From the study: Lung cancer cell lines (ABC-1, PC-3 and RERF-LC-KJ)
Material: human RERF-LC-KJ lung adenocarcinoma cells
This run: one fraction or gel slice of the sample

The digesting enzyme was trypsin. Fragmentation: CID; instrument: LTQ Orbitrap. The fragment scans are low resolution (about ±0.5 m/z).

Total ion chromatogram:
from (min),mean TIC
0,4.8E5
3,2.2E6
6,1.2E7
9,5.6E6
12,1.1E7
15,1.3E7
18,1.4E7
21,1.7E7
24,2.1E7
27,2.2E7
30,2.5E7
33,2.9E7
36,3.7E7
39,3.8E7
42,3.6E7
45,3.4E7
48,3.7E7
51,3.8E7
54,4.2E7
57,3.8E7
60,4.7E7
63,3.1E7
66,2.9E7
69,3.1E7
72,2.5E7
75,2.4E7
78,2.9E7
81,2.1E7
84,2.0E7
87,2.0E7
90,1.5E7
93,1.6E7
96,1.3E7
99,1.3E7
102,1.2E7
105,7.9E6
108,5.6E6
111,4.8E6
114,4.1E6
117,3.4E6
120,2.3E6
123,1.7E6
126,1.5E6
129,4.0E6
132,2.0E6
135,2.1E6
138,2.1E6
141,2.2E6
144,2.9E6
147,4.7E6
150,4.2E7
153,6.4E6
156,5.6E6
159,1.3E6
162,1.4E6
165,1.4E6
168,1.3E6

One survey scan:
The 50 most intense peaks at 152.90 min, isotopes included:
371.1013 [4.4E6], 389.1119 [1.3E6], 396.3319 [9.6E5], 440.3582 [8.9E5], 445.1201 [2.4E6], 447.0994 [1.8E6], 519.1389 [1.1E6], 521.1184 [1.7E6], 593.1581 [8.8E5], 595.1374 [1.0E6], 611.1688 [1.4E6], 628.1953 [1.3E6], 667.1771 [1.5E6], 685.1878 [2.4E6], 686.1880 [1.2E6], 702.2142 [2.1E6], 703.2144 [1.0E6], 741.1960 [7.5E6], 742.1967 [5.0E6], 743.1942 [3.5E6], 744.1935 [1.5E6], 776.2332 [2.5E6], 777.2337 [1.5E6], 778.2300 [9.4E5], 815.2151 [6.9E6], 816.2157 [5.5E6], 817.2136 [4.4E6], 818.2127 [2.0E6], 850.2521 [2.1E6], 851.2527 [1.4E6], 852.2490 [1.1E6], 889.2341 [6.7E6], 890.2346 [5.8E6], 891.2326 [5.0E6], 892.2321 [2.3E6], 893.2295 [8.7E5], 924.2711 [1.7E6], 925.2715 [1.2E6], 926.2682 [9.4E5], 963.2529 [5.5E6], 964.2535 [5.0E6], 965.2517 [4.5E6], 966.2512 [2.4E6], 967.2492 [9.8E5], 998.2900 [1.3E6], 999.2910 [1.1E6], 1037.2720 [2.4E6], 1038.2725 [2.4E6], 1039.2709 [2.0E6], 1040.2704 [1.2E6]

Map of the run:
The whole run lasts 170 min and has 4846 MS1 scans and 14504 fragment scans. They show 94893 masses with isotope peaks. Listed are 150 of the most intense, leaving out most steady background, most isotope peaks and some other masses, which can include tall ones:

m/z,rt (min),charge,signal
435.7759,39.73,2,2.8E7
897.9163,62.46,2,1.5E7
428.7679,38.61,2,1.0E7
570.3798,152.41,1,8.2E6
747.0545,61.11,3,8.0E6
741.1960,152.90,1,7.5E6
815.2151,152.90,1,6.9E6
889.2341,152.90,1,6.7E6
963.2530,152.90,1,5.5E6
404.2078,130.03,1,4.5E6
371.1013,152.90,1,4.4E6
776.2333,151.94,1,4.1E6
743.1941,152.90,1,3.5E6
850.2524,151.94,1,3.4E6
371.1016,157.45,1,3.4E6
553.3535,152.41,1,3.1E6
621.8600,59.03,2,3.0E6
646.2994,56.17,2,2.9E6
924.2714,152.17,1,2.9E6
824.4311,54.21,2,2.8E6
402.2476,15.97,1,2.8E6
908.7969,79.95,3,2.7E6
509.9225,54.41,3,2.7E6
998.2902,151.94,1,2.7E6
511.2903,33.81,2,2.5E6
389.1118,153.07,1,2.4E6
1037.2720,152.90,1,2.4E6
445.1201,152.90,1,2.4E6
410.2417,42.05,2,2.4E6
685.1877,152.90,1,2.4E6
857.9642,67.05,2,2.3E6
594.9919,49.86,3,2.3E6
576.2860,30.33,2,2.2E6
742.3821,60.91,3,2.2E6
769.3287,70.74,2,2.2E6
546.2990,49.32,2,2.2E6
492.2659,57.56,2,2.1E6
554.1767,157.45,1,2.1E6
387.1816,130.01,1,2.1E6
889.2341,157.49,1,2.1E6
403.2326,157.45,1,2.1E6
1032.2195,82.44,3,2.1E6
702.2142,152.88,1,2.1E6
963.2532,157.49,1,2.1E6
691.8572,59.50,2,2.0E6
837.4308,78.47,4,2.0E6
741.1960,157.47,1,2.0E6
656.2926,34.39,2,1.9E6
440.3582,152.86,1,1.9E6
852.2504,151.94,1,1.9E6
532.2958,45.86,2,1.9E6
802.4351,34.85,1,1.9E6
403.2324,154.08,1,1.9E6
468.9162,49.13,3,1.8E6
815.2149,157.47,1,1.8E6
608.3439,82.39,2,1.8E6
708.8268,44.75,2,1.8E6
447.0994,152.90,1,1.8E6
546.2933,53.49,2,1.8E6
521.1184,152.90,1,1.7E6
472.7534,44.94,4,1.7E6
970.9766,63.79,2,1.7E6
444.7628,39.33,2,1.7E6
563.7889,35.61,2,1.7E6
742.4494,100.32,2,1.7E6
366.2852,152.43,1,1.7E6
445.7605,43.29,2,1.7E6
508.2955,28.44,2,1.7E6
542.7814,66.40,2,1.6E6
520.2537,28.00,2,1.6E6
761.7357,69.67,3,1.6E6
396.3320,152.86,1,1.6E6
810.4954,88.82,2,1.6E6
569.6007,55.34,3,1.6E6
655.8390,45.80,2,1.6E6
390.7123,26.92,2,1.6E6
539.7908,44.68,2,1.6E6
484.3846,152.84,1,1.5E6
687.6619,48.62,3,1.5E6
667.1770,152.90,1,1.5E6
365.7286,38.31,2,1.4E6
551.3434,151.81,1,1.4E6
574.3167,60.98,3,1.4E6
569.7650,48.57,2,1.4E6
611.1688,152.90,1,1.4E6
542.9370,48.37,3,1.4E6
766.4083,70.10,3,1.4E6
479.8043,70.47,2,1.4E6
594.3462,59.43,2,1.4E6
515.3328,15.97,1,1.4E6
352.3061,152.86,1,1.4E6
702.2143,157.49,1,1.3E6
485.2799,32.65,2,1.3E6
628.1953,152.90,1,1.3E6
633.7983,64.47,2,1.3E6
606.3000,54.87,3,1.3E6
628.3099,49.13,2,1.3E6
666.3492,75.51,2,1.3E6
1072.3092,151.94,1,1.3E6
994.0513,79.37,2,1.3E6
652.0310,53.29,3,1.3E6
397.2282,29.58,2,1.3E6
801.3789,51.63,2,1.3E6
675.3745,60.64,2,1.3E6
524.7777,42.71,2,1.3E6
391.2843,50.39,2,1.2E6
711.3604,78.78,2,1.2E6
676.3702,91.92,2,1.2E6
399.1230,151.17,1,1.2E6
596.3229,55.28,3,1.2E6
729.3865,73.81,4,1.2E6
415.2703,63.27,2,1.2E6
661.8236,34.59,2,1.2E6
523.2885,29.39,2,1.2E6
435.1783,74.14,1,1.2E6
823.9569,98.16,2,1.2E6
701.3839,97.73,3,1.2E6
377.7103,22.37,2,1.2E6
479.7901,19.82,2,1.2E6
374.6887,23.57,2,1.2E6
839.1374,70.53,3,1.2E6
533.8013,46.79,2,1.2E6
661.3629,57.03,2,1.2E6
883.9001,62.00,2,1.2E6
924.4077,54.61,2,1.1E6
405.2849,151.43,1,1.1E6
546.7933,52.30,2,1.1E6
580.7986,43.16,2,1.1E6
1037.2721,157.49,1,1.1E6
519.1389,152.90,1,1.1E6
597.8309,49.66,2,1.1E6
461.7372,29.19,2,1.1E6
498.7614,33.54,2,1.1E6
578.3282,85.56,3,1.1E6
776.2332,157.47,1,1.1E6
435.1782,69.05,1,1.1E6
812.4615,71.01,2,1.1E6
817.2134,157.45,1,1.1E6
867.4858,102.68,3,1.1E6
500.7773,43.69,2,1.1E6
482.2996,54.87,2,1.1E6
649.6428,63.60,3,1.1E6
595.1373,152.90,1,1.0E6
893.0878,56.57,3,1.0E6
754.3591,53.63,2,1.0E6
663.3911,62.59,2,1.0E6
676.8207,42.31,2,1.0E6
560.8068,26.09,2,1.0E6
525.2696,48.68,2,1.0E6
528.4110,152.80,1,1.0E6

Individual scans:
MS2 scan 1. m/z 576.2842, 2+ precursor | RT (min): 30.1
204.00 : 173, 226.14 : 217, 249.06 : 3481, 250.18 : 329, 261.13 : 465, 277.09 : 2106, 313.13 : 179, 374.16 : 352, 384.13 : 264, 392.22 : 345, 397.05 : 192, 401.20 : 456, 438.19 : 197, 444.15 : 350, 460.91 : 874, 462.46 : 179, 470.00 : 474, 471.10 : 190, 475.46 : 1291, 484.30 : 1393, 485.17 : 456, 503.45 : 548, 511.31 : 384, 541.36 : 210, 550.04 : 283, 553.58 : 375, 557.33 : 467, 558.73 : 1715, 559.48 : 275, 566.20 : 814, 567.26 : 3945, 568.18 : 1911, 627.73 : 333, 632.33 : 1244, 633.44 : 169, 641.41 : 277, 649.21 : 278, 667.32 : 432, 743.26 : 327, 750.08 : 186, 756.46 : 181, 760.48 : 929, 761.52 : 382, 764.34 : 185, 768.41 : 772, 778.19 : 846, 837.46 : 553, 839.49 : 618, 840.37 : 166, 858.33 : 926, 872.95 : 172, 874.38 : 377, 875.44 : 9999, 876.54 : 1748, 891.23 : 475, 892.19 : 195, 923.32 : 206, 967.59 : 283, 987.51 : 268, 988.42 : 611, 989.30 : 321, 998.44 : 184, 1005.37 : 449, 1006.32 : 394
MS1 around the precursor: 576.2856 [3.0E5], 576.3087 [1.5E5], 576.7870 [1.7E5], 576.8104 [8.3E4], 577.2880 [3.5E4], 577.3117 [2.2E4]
Peptide matches:
* YIDQEELNK | 99%
Source protein: Heat shock protein HSP 90-beta (HSP90AB1, P08238) (or a close relative)
Assigned peaks:
* 261.13 = y_2
* 632.33 = y_5
* 760.48 = y_6
* 875.44 = y_7
* 277.09 = b_2
* 392.22 = b_3
* 649.21 = b_5
* 778.19 = b_6
* 891.23 = b_7
* 1005.37 = b_8
* 743.26 = y_6-NH3
* 858.33 = y_7-NH3
* 874.38 = b_7-NH3
* 987.51 = b_8-H2O
* 249.06 = a_2
* 567.26 = precursor-H2O^2
* 633.44 = y_5+i
* 761.52 = y_6+i
* 876.54 = y_7+i
* 892.19 = b_7+i

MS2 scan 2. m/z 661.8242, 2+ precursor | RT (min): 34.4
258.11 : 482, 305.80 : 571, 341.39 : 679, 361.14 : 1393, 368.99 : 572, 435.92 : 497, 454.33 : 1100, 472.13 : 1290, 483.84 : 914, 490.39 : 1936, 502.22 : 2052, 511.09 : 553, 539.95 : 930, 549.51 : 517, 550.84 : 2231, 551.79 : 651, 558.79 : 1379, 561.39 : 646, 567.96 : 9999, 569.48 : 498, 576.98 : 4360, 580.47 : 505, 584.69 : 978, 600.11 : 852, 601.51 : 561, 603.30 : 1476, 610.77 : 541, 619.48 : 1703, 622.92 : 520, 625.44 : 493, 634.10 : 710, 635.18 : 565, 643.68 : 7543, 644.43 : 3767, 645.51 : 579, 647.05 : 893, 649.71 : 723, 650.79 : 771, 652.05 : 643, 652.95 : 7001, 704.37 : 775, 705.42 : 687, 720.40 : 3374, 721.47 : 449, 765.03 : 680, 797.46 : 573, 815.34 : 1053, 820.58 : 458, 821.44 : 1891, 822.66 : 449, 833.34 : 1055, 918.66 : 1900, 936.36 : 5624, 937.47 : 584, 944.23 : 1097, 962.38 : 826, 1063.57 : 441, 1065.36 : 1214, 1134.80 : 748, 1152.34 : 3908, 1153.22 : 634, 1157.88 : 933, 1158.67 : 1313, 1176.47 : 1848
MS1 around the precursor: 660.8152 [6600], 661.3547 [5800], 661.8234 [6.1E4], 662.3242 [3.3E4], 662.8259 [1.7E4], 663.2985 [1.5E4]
Peptide matches:
* GLSEDTTEETLK | 99%
Source protein: Nucleolin (NCL, P19338)
Assigned peaks:
* 361.14 = y_3
* 490.39 = y_4
* 619.48 = y_5
* 720.40 = y_6
* 821.44 = y_7
* 936.36 = y_8
* 1065.36 = y_9
* 1152.34 = y_10
* 576.98 = y_10^2
* 258.11 = b_3
* 502.22 = b_5
* 603.30 = b_6
* 704.37 = b_7
* 833.34 = b_8
* 962.38 = b_9
* 1063.57 = b_10
* 1176.47 = b_11
* 472.13 = y_4-H2O
* 567.96 = y_10-H2O^2
* 815.34 = b_8-H2O
* 652.95 = precursor-H2O^2
* 721.47 = y_6+i
* 937.47 = y_8+i
* 1153.22 = y_10+i

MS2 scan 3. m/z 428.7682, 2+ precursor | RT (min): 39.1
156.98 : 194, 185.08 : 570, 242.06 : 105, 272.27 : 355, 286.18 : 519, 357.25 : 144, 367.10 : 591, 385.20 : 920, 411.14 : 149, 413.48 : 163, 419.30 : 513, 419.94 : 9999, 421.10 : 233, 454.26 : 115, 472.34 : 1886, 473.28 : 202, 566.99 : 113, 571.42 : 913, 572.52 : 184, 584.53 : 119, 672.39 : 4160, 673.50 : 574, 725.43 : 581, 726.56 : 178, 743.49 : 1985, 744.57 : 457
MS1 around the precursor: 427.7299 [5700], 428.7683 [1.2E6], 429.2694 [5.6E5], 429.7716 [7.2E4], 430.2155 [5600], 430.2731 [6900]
Peptide matches:
* VTIASLPR | 65%
Source protein: Inositol 1,4,5-triphosphate receptor associated 2 (IRAG2, Q12912), if the peptide is right
Assigned peaks:
* 272.27 = y_2
* 286.18 = a_3
* 385.20 = b_4 or y_3
* 472.34 = y_4 or b_5
* 419.94 = precursor-H2O^2

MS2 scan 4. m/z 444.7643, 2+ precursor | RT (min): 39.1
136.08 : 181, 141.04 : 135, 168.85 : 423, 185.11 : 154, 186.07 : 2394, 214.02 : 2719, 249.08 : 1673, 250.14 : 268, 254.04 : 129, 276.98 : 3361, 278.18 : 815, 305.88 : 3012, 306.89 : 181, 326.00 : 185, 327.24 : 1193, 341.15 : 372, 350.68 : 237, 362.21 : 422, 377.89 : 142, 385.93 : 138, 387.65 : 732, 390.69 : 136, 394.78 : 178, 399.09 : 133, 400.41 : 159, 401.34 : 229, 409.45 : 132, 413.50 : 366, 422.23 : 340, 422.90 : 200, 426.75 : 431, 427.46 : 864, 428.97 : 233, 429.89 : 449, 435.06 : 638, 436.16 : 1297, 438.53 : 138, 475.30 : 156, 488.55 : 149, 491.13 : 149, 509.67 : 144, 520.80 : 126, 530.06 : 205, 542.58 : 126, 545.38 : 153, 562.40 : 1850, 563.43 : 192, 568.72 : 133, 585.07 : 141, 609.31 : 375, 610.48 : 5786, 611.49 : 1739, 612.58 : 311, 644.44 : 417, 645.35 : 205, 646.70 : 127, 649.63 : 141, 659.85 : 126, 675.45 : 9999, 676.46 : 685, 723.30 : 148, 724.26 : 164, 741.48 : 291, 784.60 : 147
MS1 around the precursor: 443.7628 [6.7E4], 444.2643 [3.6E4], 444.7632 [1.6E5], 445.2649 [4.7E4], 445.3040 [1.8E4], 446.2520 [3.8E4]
Peptide matches:
* NVLSLTNK | 95%
Source protein: Integrin beta-1 (ITGB1, P05556)
Assigned peaks:
* 362.21 = y_3
* 562.40 = y_5
* 675.45 = y_6
* 214.02 = b_2
* 327.24 = b_3
* 610.48 = b_6-H2O
* 186.07 = a_2
* 563.43 = y_5+i
* 611.49 = b_6-H2O+i
* 676.46 = y_6+i

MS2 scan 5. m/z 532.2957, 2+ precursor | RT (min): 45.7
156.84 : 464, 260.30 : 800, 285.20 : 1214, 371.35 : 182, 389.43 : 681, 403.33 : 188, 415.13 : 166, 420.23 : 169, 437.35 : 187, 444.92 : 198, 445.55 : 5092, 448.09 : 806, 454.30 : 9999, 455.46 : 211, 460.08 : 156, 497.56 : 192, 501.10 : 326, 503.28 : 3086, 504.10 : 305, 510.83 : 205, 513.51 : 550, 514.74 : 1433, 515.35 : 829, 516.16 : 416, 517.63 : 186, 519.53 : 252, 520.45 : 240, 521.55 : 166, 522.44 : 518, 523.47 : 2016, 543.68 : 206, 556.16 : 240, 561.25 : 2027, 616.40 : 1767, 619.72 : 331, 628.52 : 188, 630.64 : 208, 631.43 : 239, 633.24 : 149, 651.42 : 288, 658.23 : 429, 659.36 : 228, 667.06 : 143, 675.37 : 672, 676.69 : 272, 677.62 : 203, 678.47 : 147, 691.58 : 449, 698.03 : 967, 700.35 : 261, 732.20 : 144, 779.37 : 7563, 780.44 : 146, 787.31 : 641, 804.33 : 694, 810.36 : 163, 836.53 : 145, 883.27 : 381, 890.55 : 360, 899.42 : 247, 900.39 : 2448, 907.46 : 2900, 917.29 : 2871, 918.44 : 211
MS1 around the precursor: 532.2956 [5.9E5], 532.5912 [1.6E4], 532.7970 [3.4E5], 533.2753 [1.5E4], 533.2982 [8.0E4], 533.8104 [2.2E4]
Peptide matches:
* GVQYLNEIK | 99%
Source protein: Elongation factor 2 (EEF2, P13639)
Assigned peaks:
* 260.30 = y_2
* 503.28 = y_4
* 616.40 = y_5
* 779.37 = y_6
* 907.46 = y_7
* 454.30 = y_7^2
* 285.20 = b_3
* 448.09 = b_4
* 561.25 = b_5
* 675.37 = b_6
* 804.33 = b_7
* 917.29 = b_8
* 890.55 = y_7-NH3
* 445.55 = y_7-H2O^2
* 658.23 = b_6-NH3
* 787.31 = b_7-NH3
* 899.42 = b_8-H2O
* 900.39 = b_8-NH3
* 523.47 = precursor-H2O^2
* 504.10 = y_4+i
* 659.36 = b_6-NH3+i
* 780.44 = y_6+i
* 918.44 = b_8+i

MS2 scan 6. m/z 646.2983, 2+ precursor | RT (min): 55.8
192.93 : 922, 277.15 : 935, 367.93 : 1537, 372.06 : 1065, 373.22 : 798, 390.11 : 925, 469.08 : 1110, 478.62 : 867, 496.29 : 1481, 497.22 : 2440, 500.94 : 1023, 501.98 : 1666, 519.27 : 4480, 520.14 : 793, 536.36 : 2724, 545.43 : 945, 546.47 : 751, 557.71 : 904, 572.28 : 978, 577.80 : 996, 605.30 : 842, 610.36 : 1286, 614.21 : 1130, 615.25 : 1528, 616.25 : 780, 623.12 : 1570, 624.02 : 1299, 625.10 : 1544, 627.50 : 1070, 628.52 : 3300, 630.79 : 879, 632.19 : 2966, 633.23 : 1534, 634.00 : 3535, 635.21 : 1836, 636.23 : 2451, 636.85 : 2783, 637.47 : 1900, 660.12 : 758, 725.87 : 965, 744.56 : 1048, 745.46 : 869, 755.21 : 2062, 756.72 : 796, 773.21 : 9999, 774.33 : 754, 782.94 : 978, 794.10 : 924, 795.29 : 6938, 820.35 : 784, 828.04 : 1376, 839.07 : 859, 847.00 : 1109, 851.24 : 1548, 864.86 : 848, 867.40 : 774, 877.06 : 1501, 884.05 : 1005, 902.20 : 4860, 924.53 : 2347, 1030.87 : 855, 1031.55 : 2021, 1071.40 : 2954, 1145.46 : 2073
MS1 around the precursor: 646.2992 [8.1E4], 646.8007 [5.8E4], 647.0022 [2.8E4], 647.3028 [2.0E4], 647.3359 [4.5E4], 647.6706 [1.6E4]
Peptide matches:
* GYFEYIEENK | 99%
Source protein: Heterogeneous nuclear ribonucleoprotein U (HNRNPU, Q00839)
Assigned peaks:
* 390.11 = y_3
* 519.27 = y_4
* 632.19 = y_5
* 795.29 = y_6
* 924.53 = y_7
* 1071.40 = y_8
* 536.36 = y_8^2
* 367.93 = b_3
* 497.22 = b_4
* 660.12 = b_5
* 773.21 = b_6
* 902.20 = b_7
* 1145.46 = b_9
* 372.06 = y_3-H2O
* 614.21 = y_5-H2O
* 615.25 = y_5-NH3
* 755.21 = b_6-H2O
* 192.93 = a_2
* 469.08 = a_4
* 520.14 = y_4+i
* 616.25 = y_5-NH3+i
* 633.23 = y_5+i
* 774.33 = b_6+i

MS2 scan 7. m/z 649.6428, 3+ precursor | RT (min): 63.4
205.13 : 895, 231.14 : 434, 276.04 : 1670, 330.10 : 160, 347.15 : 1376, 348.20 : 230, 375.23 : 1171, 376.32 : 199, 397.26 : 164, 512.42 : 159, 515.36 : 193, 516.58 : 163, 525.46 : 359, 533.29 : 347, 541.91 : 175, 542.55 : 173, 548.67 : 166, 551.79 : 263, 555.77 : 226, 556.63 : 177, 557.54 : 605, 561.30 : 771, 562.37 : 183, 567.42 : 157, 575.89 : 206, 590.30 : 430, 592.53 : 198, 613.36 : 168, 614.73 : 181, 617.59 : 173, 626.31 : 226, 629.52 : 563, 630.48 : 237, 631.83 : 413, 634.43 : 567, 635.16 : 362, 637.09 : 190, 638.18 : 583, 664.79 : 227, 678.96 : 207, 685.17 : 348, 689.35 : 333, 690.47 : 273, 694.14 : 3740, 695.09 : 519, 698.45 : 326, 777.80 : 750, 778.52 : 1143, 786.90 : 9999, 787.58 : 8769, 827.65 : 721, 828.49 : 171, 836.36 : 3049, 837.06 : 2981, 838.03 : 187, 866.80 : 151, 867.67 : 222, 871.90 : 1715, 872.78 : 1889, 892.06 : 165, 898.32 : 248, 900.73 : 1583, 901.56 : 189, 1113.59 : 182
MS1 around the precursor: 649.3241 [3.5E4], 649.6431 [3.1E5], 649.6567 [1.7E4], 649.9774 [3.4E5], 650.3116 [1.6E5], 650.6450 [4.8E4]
Peptide matches:
* FGAVWTGDNTAEWDHLK | 99%
Source protein: Neutral alpha-glucosidase AB (GANAB, Q14697)
Assigned peaks:
* 698.45 = y_5
* 898.32 = y_7
* 1113.59 = y_9
* 694.14 = y_12^2
* 786.90 = y_13^2
* 836.36 = y_14^2
* 871.90 = y_15^2
* 205.13 = b_2
* 276.04 = b_3
* 375.23 = b_4
* 561.30 = b_5
* 525.46 = b_10^2
* 551.79 = b_11-H2O^2
* 347.15 = a_4
* 533.29 = a_5
* 900.73 = y_16^2 or b_16^2
* 376.32 = b_4+i
* 562.37 = b_5+i

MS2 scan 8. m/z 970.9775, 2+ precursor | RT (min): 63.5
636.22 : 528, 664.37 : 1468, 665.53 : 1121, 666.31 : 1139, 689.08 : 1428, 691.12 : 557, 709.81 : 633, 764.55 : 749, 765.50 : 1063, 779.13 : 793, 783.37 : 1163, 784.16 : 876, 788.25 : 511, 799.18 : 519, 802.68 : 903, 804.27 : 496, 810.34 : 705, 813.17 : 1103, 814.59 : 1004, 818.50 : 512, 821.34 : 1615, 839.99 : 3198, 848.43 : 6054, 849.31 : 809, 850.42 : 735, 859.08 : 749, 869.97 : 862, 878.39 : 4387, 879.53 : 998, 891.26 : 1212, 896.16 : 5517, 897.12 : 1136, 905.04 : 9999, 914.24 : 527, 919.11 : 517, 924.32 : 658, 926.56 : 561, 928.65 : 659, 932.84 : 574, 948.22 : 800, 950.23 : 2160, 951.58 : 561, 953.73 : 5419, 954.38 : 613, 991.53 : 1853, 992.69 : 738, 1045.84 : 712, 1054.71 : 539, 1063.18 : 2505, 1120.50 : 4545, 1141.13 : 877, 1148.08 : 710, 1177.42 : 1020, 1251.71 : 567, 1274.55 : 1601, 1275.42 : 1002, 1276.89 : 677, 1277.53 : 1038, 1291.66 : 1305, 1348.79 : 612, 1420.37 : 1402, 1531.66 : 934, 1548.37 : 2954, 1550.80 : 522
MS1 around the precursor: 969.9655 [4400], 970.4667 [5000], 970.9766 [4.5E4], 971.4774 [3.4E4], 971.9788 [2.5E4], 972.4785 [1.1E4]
Peptide matches:
* LGEHNIDVLEGNEQFIN | 99%
Source protein: Trypsin (P00761, Sus scrofa), a common contaminant
Assigned peaks:
* 764.55 = y_6
* 821.34 = y_7
* 950.23 = y_8
* 1277.53 = y_11
* 664.37 = b_6
* 779.13 = b_7
* 878.39 = b_8
* 991.53 = b_9
* 1120.50 = b_10
* 1177.42 = b_11
* 1291.66 = b_12
* 1420.37 = b_13
* 848.43 = b_15^2
* 905.04 = b_16^2
* 804.27 = y_7-NH3
* 1274.55 = b_12-NH3
* 1531.66 = b_14-NH3
* 636.22 = a_6
* 879.53 = b_8+i
* 992.69 = b_9+i
* 1275.42 = b_12-NH3+i

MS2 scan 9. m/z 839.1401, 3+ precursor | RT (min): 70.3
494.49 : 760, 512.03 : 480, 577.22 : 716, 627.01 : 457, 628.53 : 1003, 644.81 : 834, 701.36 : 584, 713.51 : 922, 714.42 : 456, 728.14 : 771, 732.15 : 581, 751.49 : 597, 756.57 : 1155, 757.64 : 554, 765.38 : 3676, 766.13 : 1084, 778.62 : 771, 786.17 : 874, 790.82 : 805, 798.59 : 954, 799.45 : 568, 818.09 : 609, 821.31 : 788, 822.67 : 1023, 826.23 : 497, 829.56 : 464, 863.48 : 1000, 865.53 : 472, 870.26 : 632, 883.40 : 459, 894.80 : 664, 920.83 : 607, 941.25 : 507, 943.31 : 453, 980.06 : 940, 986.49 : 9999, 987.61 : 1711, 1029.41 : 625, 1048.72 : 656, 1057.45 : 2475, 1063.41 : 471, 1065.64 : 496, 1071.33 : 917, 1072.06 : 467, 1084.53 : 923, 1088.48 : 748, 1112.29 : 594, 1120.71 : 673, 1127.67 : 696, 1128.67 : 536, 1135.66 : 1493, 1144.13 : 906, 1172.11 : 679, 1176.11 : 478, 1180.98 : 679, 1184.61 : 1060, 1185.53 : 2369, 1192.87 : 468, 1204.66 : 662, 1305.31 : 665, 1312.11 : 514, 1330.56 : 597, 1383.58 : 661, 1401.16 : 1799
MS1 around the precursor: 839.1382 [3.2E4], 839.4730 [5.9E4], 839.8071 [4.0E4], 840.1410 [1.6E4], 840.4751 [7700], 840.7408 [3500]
Peptide matches:
* VETGVLKPGMVVTFAPVNVTTEVK | 99%
Source protein: Elongation factor 1-alpha 1 (EEF1A1, P68104) (or a close relative)
Assigned peaks:
* 577.22 = y_5
* 986.49 = y_9
* 1057.45 = y_10
* 1204.66 = y_11
* 818.09 = y_15^2
* 1144.13 = y_22^2
* 765.38 = b_15^2
* 1071.33 = b_21^2
* 1185.53 = b_23^2
* 1084.53 = y_21-H2O^2
* 756.57 = b_15-H2O^2
* 644.81 = y_12-NH3^2 or y_12-H2O^2
* 863.48 = b_17^2 or b_9-H2O
* 987.61 = y_9+i

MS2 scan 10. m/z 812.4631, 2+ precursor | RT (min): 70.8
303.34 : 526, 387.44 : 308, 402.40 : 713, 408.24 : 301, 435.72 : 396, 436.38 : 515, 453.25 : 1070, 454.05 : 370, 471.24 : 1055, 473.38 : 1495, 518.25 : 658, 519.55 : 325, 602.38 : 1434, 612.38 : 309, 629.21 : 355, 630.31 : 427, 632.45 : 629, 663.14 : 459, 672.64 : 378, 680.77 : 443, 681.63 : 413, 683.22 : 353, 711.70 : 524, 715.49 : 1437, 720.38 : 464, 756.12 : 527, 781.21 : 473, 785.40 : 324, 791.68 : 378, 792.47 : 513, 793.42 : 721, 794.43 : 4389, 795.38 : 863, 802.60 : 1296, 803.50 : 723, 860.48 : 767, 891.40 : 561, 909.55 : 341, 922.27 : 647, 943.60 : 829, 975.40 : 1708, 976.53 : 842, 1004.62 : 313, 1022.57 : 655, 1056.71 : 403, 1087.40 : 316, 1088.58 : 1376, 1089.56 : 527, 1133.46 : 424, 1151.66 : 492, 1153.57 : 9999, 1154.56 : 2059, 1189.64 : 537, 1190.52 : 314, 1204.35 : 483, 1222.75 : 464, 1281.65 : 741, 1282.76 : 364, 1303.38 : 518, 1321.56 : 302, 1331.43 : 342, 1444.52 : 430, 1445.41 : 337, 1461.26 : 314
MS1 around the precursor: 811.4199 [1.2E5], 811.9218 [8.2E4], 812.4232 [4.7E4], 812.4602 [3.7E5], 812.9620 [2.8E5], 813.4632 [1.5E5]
Peptide matches:
* LAGTQPLEVLEAVQR | 99%
Source protein: Ubiquitin-like modifier-activating enzyme 1 (UBA1, P22314)
Assigned peaks:
* 303.34 = y_2
* 402.40 = y_3
* 473.38 = y_4
* 602.38 = y_5
* 715.49 = y_6
* 943.60 = y_8
* 1056.71 = y_9
* 1153.57 = y_10
* 1281.65 = y_11
* 756.12 = y_14^2
* 471.24 = b_5
* 909.55 = b_9
* 1022.57 = b_10
* 1151.66 = b_11
* 1222.75 = b_12
* 453.25 = b_5-H2O
* 792.47 = b_8-H2O
* 793.42 = b_8-NH3
* 891.40 = b_9-H2O
* 1004.62 = b_10-H2O
* 454.05 = b_5-H2O+i
* 1154.56 = y_10+i
* 1282.76 = y_11+i

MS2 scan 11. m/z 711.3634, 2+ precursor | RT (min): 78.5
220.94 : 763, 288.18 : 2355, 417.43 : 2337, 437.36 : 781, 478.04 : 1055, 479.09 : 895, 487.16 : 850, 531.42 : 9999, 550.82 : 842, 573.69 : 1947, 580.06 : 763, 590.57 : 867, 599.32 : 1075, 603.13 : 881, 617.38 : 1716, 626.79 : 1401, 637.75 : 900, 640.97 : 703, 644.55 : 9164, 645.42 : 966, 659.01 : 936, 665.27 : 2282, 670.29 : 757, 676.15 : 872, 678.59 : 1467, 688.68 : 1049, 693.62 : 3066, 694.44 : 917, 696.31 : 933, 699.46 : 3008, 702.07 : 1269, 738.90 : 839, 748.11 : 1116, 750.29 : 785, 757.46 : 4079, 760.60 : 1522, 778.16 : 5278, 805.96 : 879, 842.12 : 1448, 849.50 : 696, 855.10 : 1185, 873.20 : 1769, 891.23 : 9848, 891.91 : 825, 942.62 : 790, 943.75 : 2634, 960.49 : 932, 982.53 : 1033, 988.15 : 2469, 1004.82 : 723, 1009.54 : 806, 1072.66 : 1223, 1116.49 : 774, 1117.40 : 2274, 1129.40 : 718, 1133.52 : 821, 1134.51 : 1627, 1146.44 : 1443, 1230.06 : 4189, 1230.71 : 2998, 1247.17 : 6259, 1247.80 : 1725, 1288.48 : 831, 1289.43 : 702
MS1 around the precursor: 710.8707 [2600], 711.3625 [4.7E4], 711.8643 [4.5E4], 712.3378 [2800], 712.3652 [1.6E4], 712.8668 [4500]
Peptide matches:
* GYEEWLLNEIR | 99%
Source protein: Alpha-actinin-4 (ACTN4, O43707) (or a close relative)
Assigned peaks:
* 288.18 = y_2
* 417.43 = y_3
* 531.42 = y_4
* 644.55 = y_5
* 757.46 = y_6
* 943.75 = y_7
* 1072.66 = y_8
* 220.94 = b_2
* 665.27 = b_5
* 778.16 = b_6
* 891.23 = b_7
* 1134.51 = b_9
* 1116.49 = b_9-H2O
* 1117.40 = b_9-NH3
* 1230.71 = b_10-NH3
* 750.29 = a_6
* 645.42 = y_5+i

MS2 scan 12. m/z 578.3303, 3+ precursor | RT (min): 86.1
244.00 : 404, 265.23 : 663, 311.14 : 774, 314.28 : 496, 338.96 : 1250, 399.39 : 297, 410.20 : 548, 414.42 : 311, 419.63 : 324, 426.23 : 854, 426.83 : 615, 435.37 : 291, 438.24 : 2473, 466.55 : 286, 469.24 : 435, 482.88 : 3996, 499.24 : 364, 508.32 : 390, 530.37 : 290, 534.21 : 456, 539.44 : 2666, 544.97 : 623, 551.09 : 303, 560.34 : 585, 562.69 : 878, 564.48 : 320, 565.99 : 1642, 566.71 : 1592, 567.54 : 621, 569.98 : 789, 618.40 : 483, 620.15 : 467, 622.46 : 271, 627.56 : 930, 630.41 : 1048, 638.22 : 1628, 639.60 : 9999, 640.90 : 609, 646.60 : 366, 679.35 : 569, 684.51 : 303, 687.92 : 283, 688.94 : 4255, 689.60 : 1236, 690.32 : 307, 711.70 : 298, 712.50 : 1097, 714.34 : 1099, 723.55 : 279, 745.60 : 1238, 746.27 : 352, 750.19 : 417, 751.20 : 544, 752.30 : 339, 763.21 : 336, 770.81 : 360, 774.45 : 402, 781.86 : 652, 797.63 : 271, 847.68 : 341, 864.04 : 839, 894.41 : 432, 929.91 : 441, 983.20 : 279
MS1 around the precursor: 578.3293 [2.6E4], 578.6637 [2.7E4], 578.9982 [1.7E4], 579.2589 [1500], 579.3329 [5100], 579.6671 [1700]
Peptide matches:
* ENIVEAIIHSPELIR | 99%
Source protein: Importin-7 (IPO7, O95373)
Assigned peaks:
* 530.37 = y_4
* 627.56 = y_5
* 714.34 = y_6
* 426.23 = y_7^2
* 482.88 = y_8^2
* 539.44 = y_9^2
* 639.60 = y_11^2
* 688.94 = y_12^2
* 745.60 = y_13^2
* 244.00 = b_2
* 723.55 = b_13^2
* 565.99 = y_10-H2O^2
* 630.41 = y_11-H2O^2
* 438.24 = b_4-H2O
* 638.22 = b_6-H2O

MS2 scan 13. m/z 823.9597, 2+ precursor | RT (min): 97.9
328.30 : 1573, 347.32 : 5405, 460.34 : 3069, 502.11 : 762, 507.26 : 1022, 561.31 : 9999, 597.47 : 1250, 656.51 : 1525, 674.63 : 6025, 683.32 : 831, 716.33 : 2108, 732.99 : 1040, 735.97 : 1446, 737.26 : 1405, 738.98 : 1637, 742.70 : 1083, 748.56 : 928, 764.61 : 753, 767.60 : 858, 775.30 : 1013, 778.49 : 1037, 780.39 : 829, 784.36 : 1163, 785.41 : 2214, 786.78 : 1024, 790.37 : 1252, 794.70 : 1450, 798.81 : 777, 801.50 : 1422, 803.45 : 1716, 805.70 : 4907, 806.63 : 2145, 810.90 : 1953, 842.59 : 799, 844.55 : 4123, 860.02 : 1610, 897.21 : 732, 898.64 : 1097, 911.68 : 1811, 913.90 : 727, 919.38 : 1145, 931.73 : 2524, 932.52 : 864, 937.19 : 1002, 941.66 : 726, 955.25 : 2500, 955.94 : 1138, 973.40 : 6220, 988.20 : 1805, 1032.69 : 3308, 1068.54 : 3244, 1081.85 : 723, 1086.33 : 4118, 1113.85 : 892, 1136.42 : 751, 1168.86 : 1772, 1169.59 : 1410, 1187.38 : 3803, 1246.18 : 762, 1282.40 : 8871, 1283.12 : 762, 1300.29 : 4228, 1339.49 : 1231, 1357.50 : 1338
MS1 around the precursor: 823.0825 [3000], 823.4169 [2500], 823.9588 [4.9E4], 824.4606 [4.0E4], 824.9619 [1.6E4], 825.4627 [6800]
Peptide matches:
* DLVSSLTSGLLTIGDR | 99%
Source protein: ATP-citrate synthase (ACLY, P53396)
Assigned peaks:
* 347.32 = y_3
* 460.34 = y_4
* 561.31 = y_5
* 674.63 = y_6
* 844.55 = y_8
* 931.73 = y_9
* 1032.69 = y_10
* 328.30 = b_3
* 502.11 = b_5
* 716.33 = b_7
* 803.45 = b_8
* 973.40 = b_10
* 597.47 = b_6-H2O
* 785.41 = b_8-H2O
* 842.59 = b_9-H2O
* 1068.54 = b_11-H2O
* 1169.59 = b_12-H2O

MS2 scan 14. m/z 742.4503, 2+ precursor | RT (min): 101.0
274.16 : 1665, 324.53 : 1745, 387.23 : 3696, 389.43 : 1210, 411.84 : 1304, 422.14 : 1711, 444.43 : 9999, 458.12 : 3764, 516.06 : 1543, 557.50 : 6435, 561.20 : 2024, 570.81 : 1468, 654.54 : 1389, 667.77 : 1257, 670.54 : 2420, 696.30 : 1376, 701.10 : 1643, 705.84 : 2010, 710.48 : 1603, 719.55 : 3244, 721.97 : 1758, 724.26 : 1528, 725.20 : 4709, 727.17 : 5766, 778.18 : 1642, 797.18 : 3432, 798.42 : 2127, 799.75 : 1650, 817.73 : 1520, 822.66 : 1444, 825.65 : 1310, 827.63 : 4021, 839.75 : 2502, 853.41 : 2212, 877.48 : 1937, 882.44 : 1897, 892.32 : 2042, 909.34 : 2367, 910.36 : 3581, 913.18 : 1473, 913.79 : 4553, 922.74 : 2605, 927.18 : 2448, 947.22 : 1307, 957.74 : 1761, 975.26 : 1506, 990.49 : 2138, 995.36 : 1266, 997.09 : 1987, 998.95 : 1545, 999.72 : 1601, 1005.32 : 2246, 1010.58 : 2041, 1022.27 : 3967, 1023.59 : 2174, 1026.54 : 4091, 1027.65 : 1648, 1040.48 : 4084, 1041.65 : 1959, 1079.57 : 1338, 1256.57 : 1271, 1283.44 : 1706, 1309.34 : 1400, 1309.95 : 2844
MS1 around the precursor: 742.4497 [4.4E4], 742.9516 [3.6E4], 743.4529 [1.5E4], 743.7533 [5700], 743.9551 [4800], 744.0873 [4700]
Peptide matches:
* ISGSILNELIGLVR | 99%
Source protein: Cullin-associated NEDD8-dissociated protein 1 (CAND1, Q86VP6)
Assigned peaks:
* 274.16 = y_2
* 387.23 = y_3
* 444.43 = y_4
* 557.50 = y_5
* 670.54 = y_6
* 799.75 = y_7
* 913.79 = y_8
* 1026.54 = y_9
* 458.12 = b_5
* 1040.48 = b_10
* 1309.95 = b_13
* 1023.59 = b_10-NH3
* 1079.57 = b_11-H2O
* 1027.65 = y_9+i
* 1041.65 = b_10+i

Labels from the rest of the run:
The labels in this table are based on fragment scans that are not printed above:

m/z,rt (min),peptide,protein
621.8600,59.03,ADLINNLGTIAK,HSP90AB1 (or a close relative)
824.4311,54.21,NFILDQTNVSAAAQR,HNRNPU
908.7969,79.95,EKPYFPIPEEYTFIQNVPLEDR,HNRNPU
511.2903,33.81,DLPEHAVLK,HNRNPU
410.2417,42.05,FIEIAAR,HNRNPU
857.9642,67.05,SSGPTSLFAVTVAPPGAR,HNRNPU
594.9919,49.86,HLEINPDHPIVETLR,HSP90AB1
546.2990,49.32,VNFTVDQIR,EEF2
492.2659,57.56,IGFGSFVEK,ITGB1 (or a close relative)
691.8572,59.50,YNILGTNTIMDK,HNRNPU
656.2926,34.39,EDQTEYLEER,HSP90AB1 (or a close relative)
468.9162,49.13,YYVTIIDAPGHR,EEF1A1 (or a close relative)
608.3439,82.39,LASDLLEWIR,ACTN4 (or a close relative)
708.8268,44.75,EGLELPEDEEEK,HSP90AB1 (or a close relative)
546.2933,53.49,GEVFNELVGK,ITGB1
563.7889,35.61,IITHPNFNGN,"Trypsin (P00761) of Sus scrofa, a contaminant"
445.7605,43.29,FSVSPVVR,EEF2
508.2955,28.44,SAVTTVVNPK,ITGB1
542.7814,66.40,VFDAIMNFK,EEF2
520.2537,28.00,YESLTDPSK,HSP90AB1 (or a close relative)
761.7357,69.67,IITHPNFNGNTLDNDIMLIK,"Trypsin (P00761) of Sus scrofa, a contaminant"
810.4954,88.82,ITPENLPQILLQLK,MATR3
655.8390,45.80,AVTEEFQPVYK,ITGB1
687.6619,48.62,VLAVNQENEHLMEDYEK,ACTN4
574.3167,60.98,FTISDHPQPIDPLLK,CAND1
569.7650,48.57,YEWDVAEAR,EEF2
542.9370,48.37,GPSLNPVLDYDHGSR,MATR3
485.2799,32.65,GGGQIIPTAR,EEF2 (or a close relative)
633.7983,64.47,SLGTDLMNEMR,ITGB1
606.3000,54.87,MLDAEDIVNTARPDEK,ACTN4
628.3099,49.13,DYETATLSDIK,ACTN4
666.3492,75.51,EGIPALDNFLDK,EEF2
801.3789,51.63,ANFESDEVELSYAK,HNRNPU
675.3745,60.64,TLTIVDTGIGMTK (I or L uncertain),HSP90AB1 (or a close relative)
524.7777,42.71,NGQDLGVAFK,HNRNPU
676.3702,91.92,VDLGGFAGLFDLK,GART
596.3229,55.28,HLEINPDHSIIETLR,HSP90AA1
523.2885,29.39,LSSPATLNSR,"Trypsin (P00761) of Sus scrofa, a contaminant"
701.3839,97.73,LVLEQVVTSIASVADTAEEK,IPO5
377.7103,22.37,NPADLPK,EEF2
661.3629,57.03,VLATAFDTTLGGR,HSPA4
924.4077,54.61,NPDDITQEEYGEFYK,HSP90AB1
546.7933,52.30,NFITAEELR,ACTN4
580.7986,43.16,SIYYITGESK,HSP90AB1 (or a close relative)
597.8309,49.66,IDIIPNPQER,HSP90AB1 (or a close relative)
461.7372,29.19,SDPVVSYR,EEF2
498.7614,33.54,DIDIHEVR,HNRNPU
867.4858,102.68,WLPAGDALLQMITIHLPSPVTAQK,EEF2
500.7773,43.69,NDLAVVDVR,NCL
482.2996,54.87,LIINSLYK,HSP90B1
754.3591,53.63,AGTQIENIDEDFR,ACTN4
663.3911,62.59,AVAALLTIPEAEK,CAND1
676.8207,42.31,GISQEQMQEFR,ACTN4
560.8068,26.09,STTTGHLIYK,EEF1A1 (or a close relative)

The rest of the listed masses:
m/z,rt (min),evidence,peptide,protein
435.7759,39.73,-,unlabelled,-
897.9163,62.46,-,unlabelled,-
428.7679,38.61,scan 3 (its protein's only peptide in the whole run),VTIASLPR (uncertain),"IRAG2, if the peptide is right (rests on one peptide)"
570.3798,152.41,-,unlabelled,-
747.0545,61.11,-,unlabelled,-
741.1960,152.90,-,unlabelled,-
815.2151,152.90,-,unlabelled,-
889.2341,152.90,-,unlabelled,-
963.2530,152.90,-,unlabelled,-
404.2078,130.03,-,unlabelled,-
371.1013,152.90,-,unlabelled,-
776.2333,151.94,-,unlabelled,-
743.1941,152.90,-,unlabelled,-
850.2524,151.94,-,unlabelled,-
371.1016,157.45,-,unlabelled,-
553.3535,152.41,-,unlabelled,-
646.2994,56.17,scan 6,GYFEYIEENK,HNRNPU
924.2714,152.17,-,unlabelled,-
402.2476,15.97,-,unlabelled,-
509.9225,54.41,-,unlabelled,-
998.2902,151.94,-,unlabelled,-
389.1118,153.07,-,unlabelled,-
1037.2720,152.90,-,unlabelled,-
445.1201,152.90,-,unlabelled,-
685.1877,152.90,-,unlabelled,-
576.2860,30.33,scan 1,YIDQEELNK,HSP90AB1 (or a close relative)
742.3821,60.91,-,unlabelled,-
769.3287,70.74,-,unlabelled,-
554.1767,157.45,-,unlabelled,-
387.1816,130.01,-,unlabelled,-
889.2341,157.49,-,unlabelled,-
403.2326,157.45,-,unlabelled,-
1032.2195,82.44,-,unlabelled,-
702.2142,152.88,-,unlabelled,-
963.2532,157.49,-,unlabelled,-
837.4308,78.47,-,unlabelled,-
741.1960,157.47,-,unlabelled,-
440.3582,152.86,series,"likely an ethoxylated polymer, one of a series with steps of C2H4O",-
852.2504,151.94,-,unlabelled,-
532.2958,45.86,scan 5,GVQYLNEIK,EEF2
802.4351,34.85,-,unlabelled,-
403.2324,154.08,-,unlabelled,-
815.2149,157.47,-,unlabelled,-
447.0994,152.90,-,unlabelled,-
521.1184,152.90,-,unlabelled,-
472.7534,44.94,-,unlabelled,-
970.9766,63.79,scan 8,LGEHNIDVLEGNEQFIN,"Trypsin (P00761) of Sus scrofa, a contaminant"
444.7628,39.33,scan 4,NVLSLTNK,ITGB1
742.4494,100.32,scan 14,ISGSILNELIGLVR,CAND1
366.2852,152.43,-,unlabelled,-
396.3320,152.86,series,"likely an ethoxylated polymer, one of a series with steps of C2H4O",-
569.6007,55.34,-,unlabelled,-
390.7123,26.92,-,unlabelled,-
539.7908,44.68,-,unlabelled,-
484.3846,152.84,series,"likely an ethoxylated polymer, one of a series with steps of C2H4O",-
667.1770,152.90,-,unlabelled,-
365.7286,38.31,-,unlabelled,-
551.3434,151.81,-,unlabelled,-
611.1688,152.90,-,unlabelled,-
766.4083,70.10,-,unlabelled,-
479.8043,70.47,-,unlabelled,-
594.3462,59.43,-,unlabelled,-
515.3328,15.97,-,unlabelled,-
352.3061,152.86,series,"likely an ethoxylated polymer, one of a series with steps of C2H4O",-
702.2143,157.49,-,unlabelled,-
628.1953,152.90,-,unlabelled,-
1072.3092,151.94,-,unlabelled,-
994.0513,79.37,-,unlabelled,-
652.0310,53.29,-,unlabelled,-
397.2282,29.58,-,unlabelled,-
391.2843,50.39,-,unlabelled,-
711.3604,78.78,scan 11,GYEEWLLNEIR,ACTN4 (or a close relative)
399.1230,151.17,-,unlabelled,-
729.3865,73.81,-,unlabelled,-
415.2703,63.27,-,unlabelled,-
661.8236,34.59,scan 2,GLSEDTTEETLK,NCL
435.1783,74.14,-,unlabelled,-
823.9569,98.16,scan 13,DLVSSLTSGLLTIGDR,ACLY
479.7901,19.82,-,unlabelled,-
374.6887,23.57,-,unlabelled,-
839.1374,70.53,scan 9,VETGVLKPGMVVTFAPVNVTTEVK,EEF1A1 (or a close relative)
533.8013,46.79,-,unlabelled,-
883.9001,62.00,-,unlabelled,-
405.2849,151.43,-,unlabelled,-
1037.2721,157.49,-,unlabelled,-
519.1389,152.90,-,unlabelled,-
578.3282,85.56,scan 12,ENIVEAIIHSPELIR,IPO7
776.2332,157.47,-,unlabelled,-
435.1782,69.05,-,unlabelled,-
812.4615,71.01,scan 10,LAGTQPLEVLEAVQR,UBA1
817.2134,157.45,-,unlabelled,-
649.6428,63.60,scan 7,FGAVWTGDNTAEWDHLK,GANAB
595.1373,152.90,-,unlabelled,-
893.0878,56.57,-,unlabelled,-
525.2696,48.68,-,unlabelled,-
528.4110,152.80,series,"likely an ethoxylated polymer, one of a series with steps of C2H4O",-

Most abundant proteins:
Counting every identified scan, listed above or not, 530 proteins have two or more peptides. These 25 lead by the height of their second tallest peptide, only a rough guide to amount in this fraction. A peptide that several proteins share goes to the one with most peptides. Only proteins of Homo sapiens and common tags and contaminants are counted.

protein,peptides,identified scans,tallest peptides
"Trypsin (P00761, Sus scrofa), a common contaminant",9,28,1.4E7 3.7E6 1.7E6
"Heterogeneous nuclear ribonucleoprotein U (HNRNPU, Q00839)",43,65,2.9E6 2.8E6 2.7E6
"Heat shock protein HSP 90-beta (HSP90AB1, P08238)",31,47,3.0E6 2.7E6 2.3E6
"Elongation factor 1-alpha 1 (EEF1A1, P68104) (or a close relative)",15,23,2.6E6 2.3E6 1.8E6
"Elongation factor 2 (EEF2, P13639)",48,61,2.2E6 2.1E6 1.9E6
"Alpha-actinin-4 (ACTN4, O43707)",53,81,2.6E6 1.8E6 1.5E6
"Integrin beta-1 (ITGB1, P05556)",21,29,2.1E6 1.8E6 1.7E6
"Cullin-associated NEDD8-dissociated protein 1 (CAND1, Q86VP6)",43,67,1.7E6 1.4E6 1.0E6
"Matrin-3 (MATR3, P43243)",29,42,1.6E6 1.4E6 9.9E5
"Endoplasmin (HSP90B1, P14625)",38,47,3.1E6 1.2E6 1.1E6
"Nucleolin (NCL, P19338)",23,27,1.3E6 1.2E6 1.1E6
"Neutral alpha-glucosidase AB (GANAB, Q14697)",45,54,1.1E6 1.0E6 8.6E5
"Heat shock protein HSP 90-alpha (HSP90AA1, P07900)",18,25,1.2E6 1.0E6 8.9E5
"Staphylococcal nuclease domain-containing protein 1 (SND1, Q7KZF4)",46,66,9.8E5 9.7E5 9.1E5
"Importin-7 (IPO7, O95373)",32,53,1.1E6 9.4E5 9.2E5
"ATP-citrate synthase (ACLY, P53396)",47,70,1.2E6 8.5E5 8.0E5
"Transcription intermediary factor 1-beta (TRIM28, Q13263)",30,43,1.0E6 8.0E5 7.8E5
"Ubiquitin-like modifier-activating enzyme 1 (UBA1, P22314)",29,42,1.1E6 7.9E5 6.8E5
"Ubiquitin-ribosomal protein eL40 fusion protein (UBA52, P62987) (or a close relative)",4,6,1.3E6 7.9E5 4.9E5
"Trifunctional purine biosynthetic protein adenosine-3 (GART, P22102)",36,54,1.2E6 7.7E5 7.2E5
"Heat shock 70 kDa protein 4 (HSPA4, P34932)",32,50,1.2E6 7.4E5 6.6E5
"Fatty acid synthase (FASN, P49327)",92,116,9.0E5 7.2E5 7.1E5
"Coatomer subunit gamma-1 (COPG1, Q9Y678)",30,42,8.3E5 7.2E5 3.7E5
"Protein transport protein Sec31A (SEC31A, O94979)",32,45,7.5E5 7.0E5 6.7E5
"Coatomer subunit beta (COPB1, P53618)",29,35,9.9E5 6.8E5 5.2E5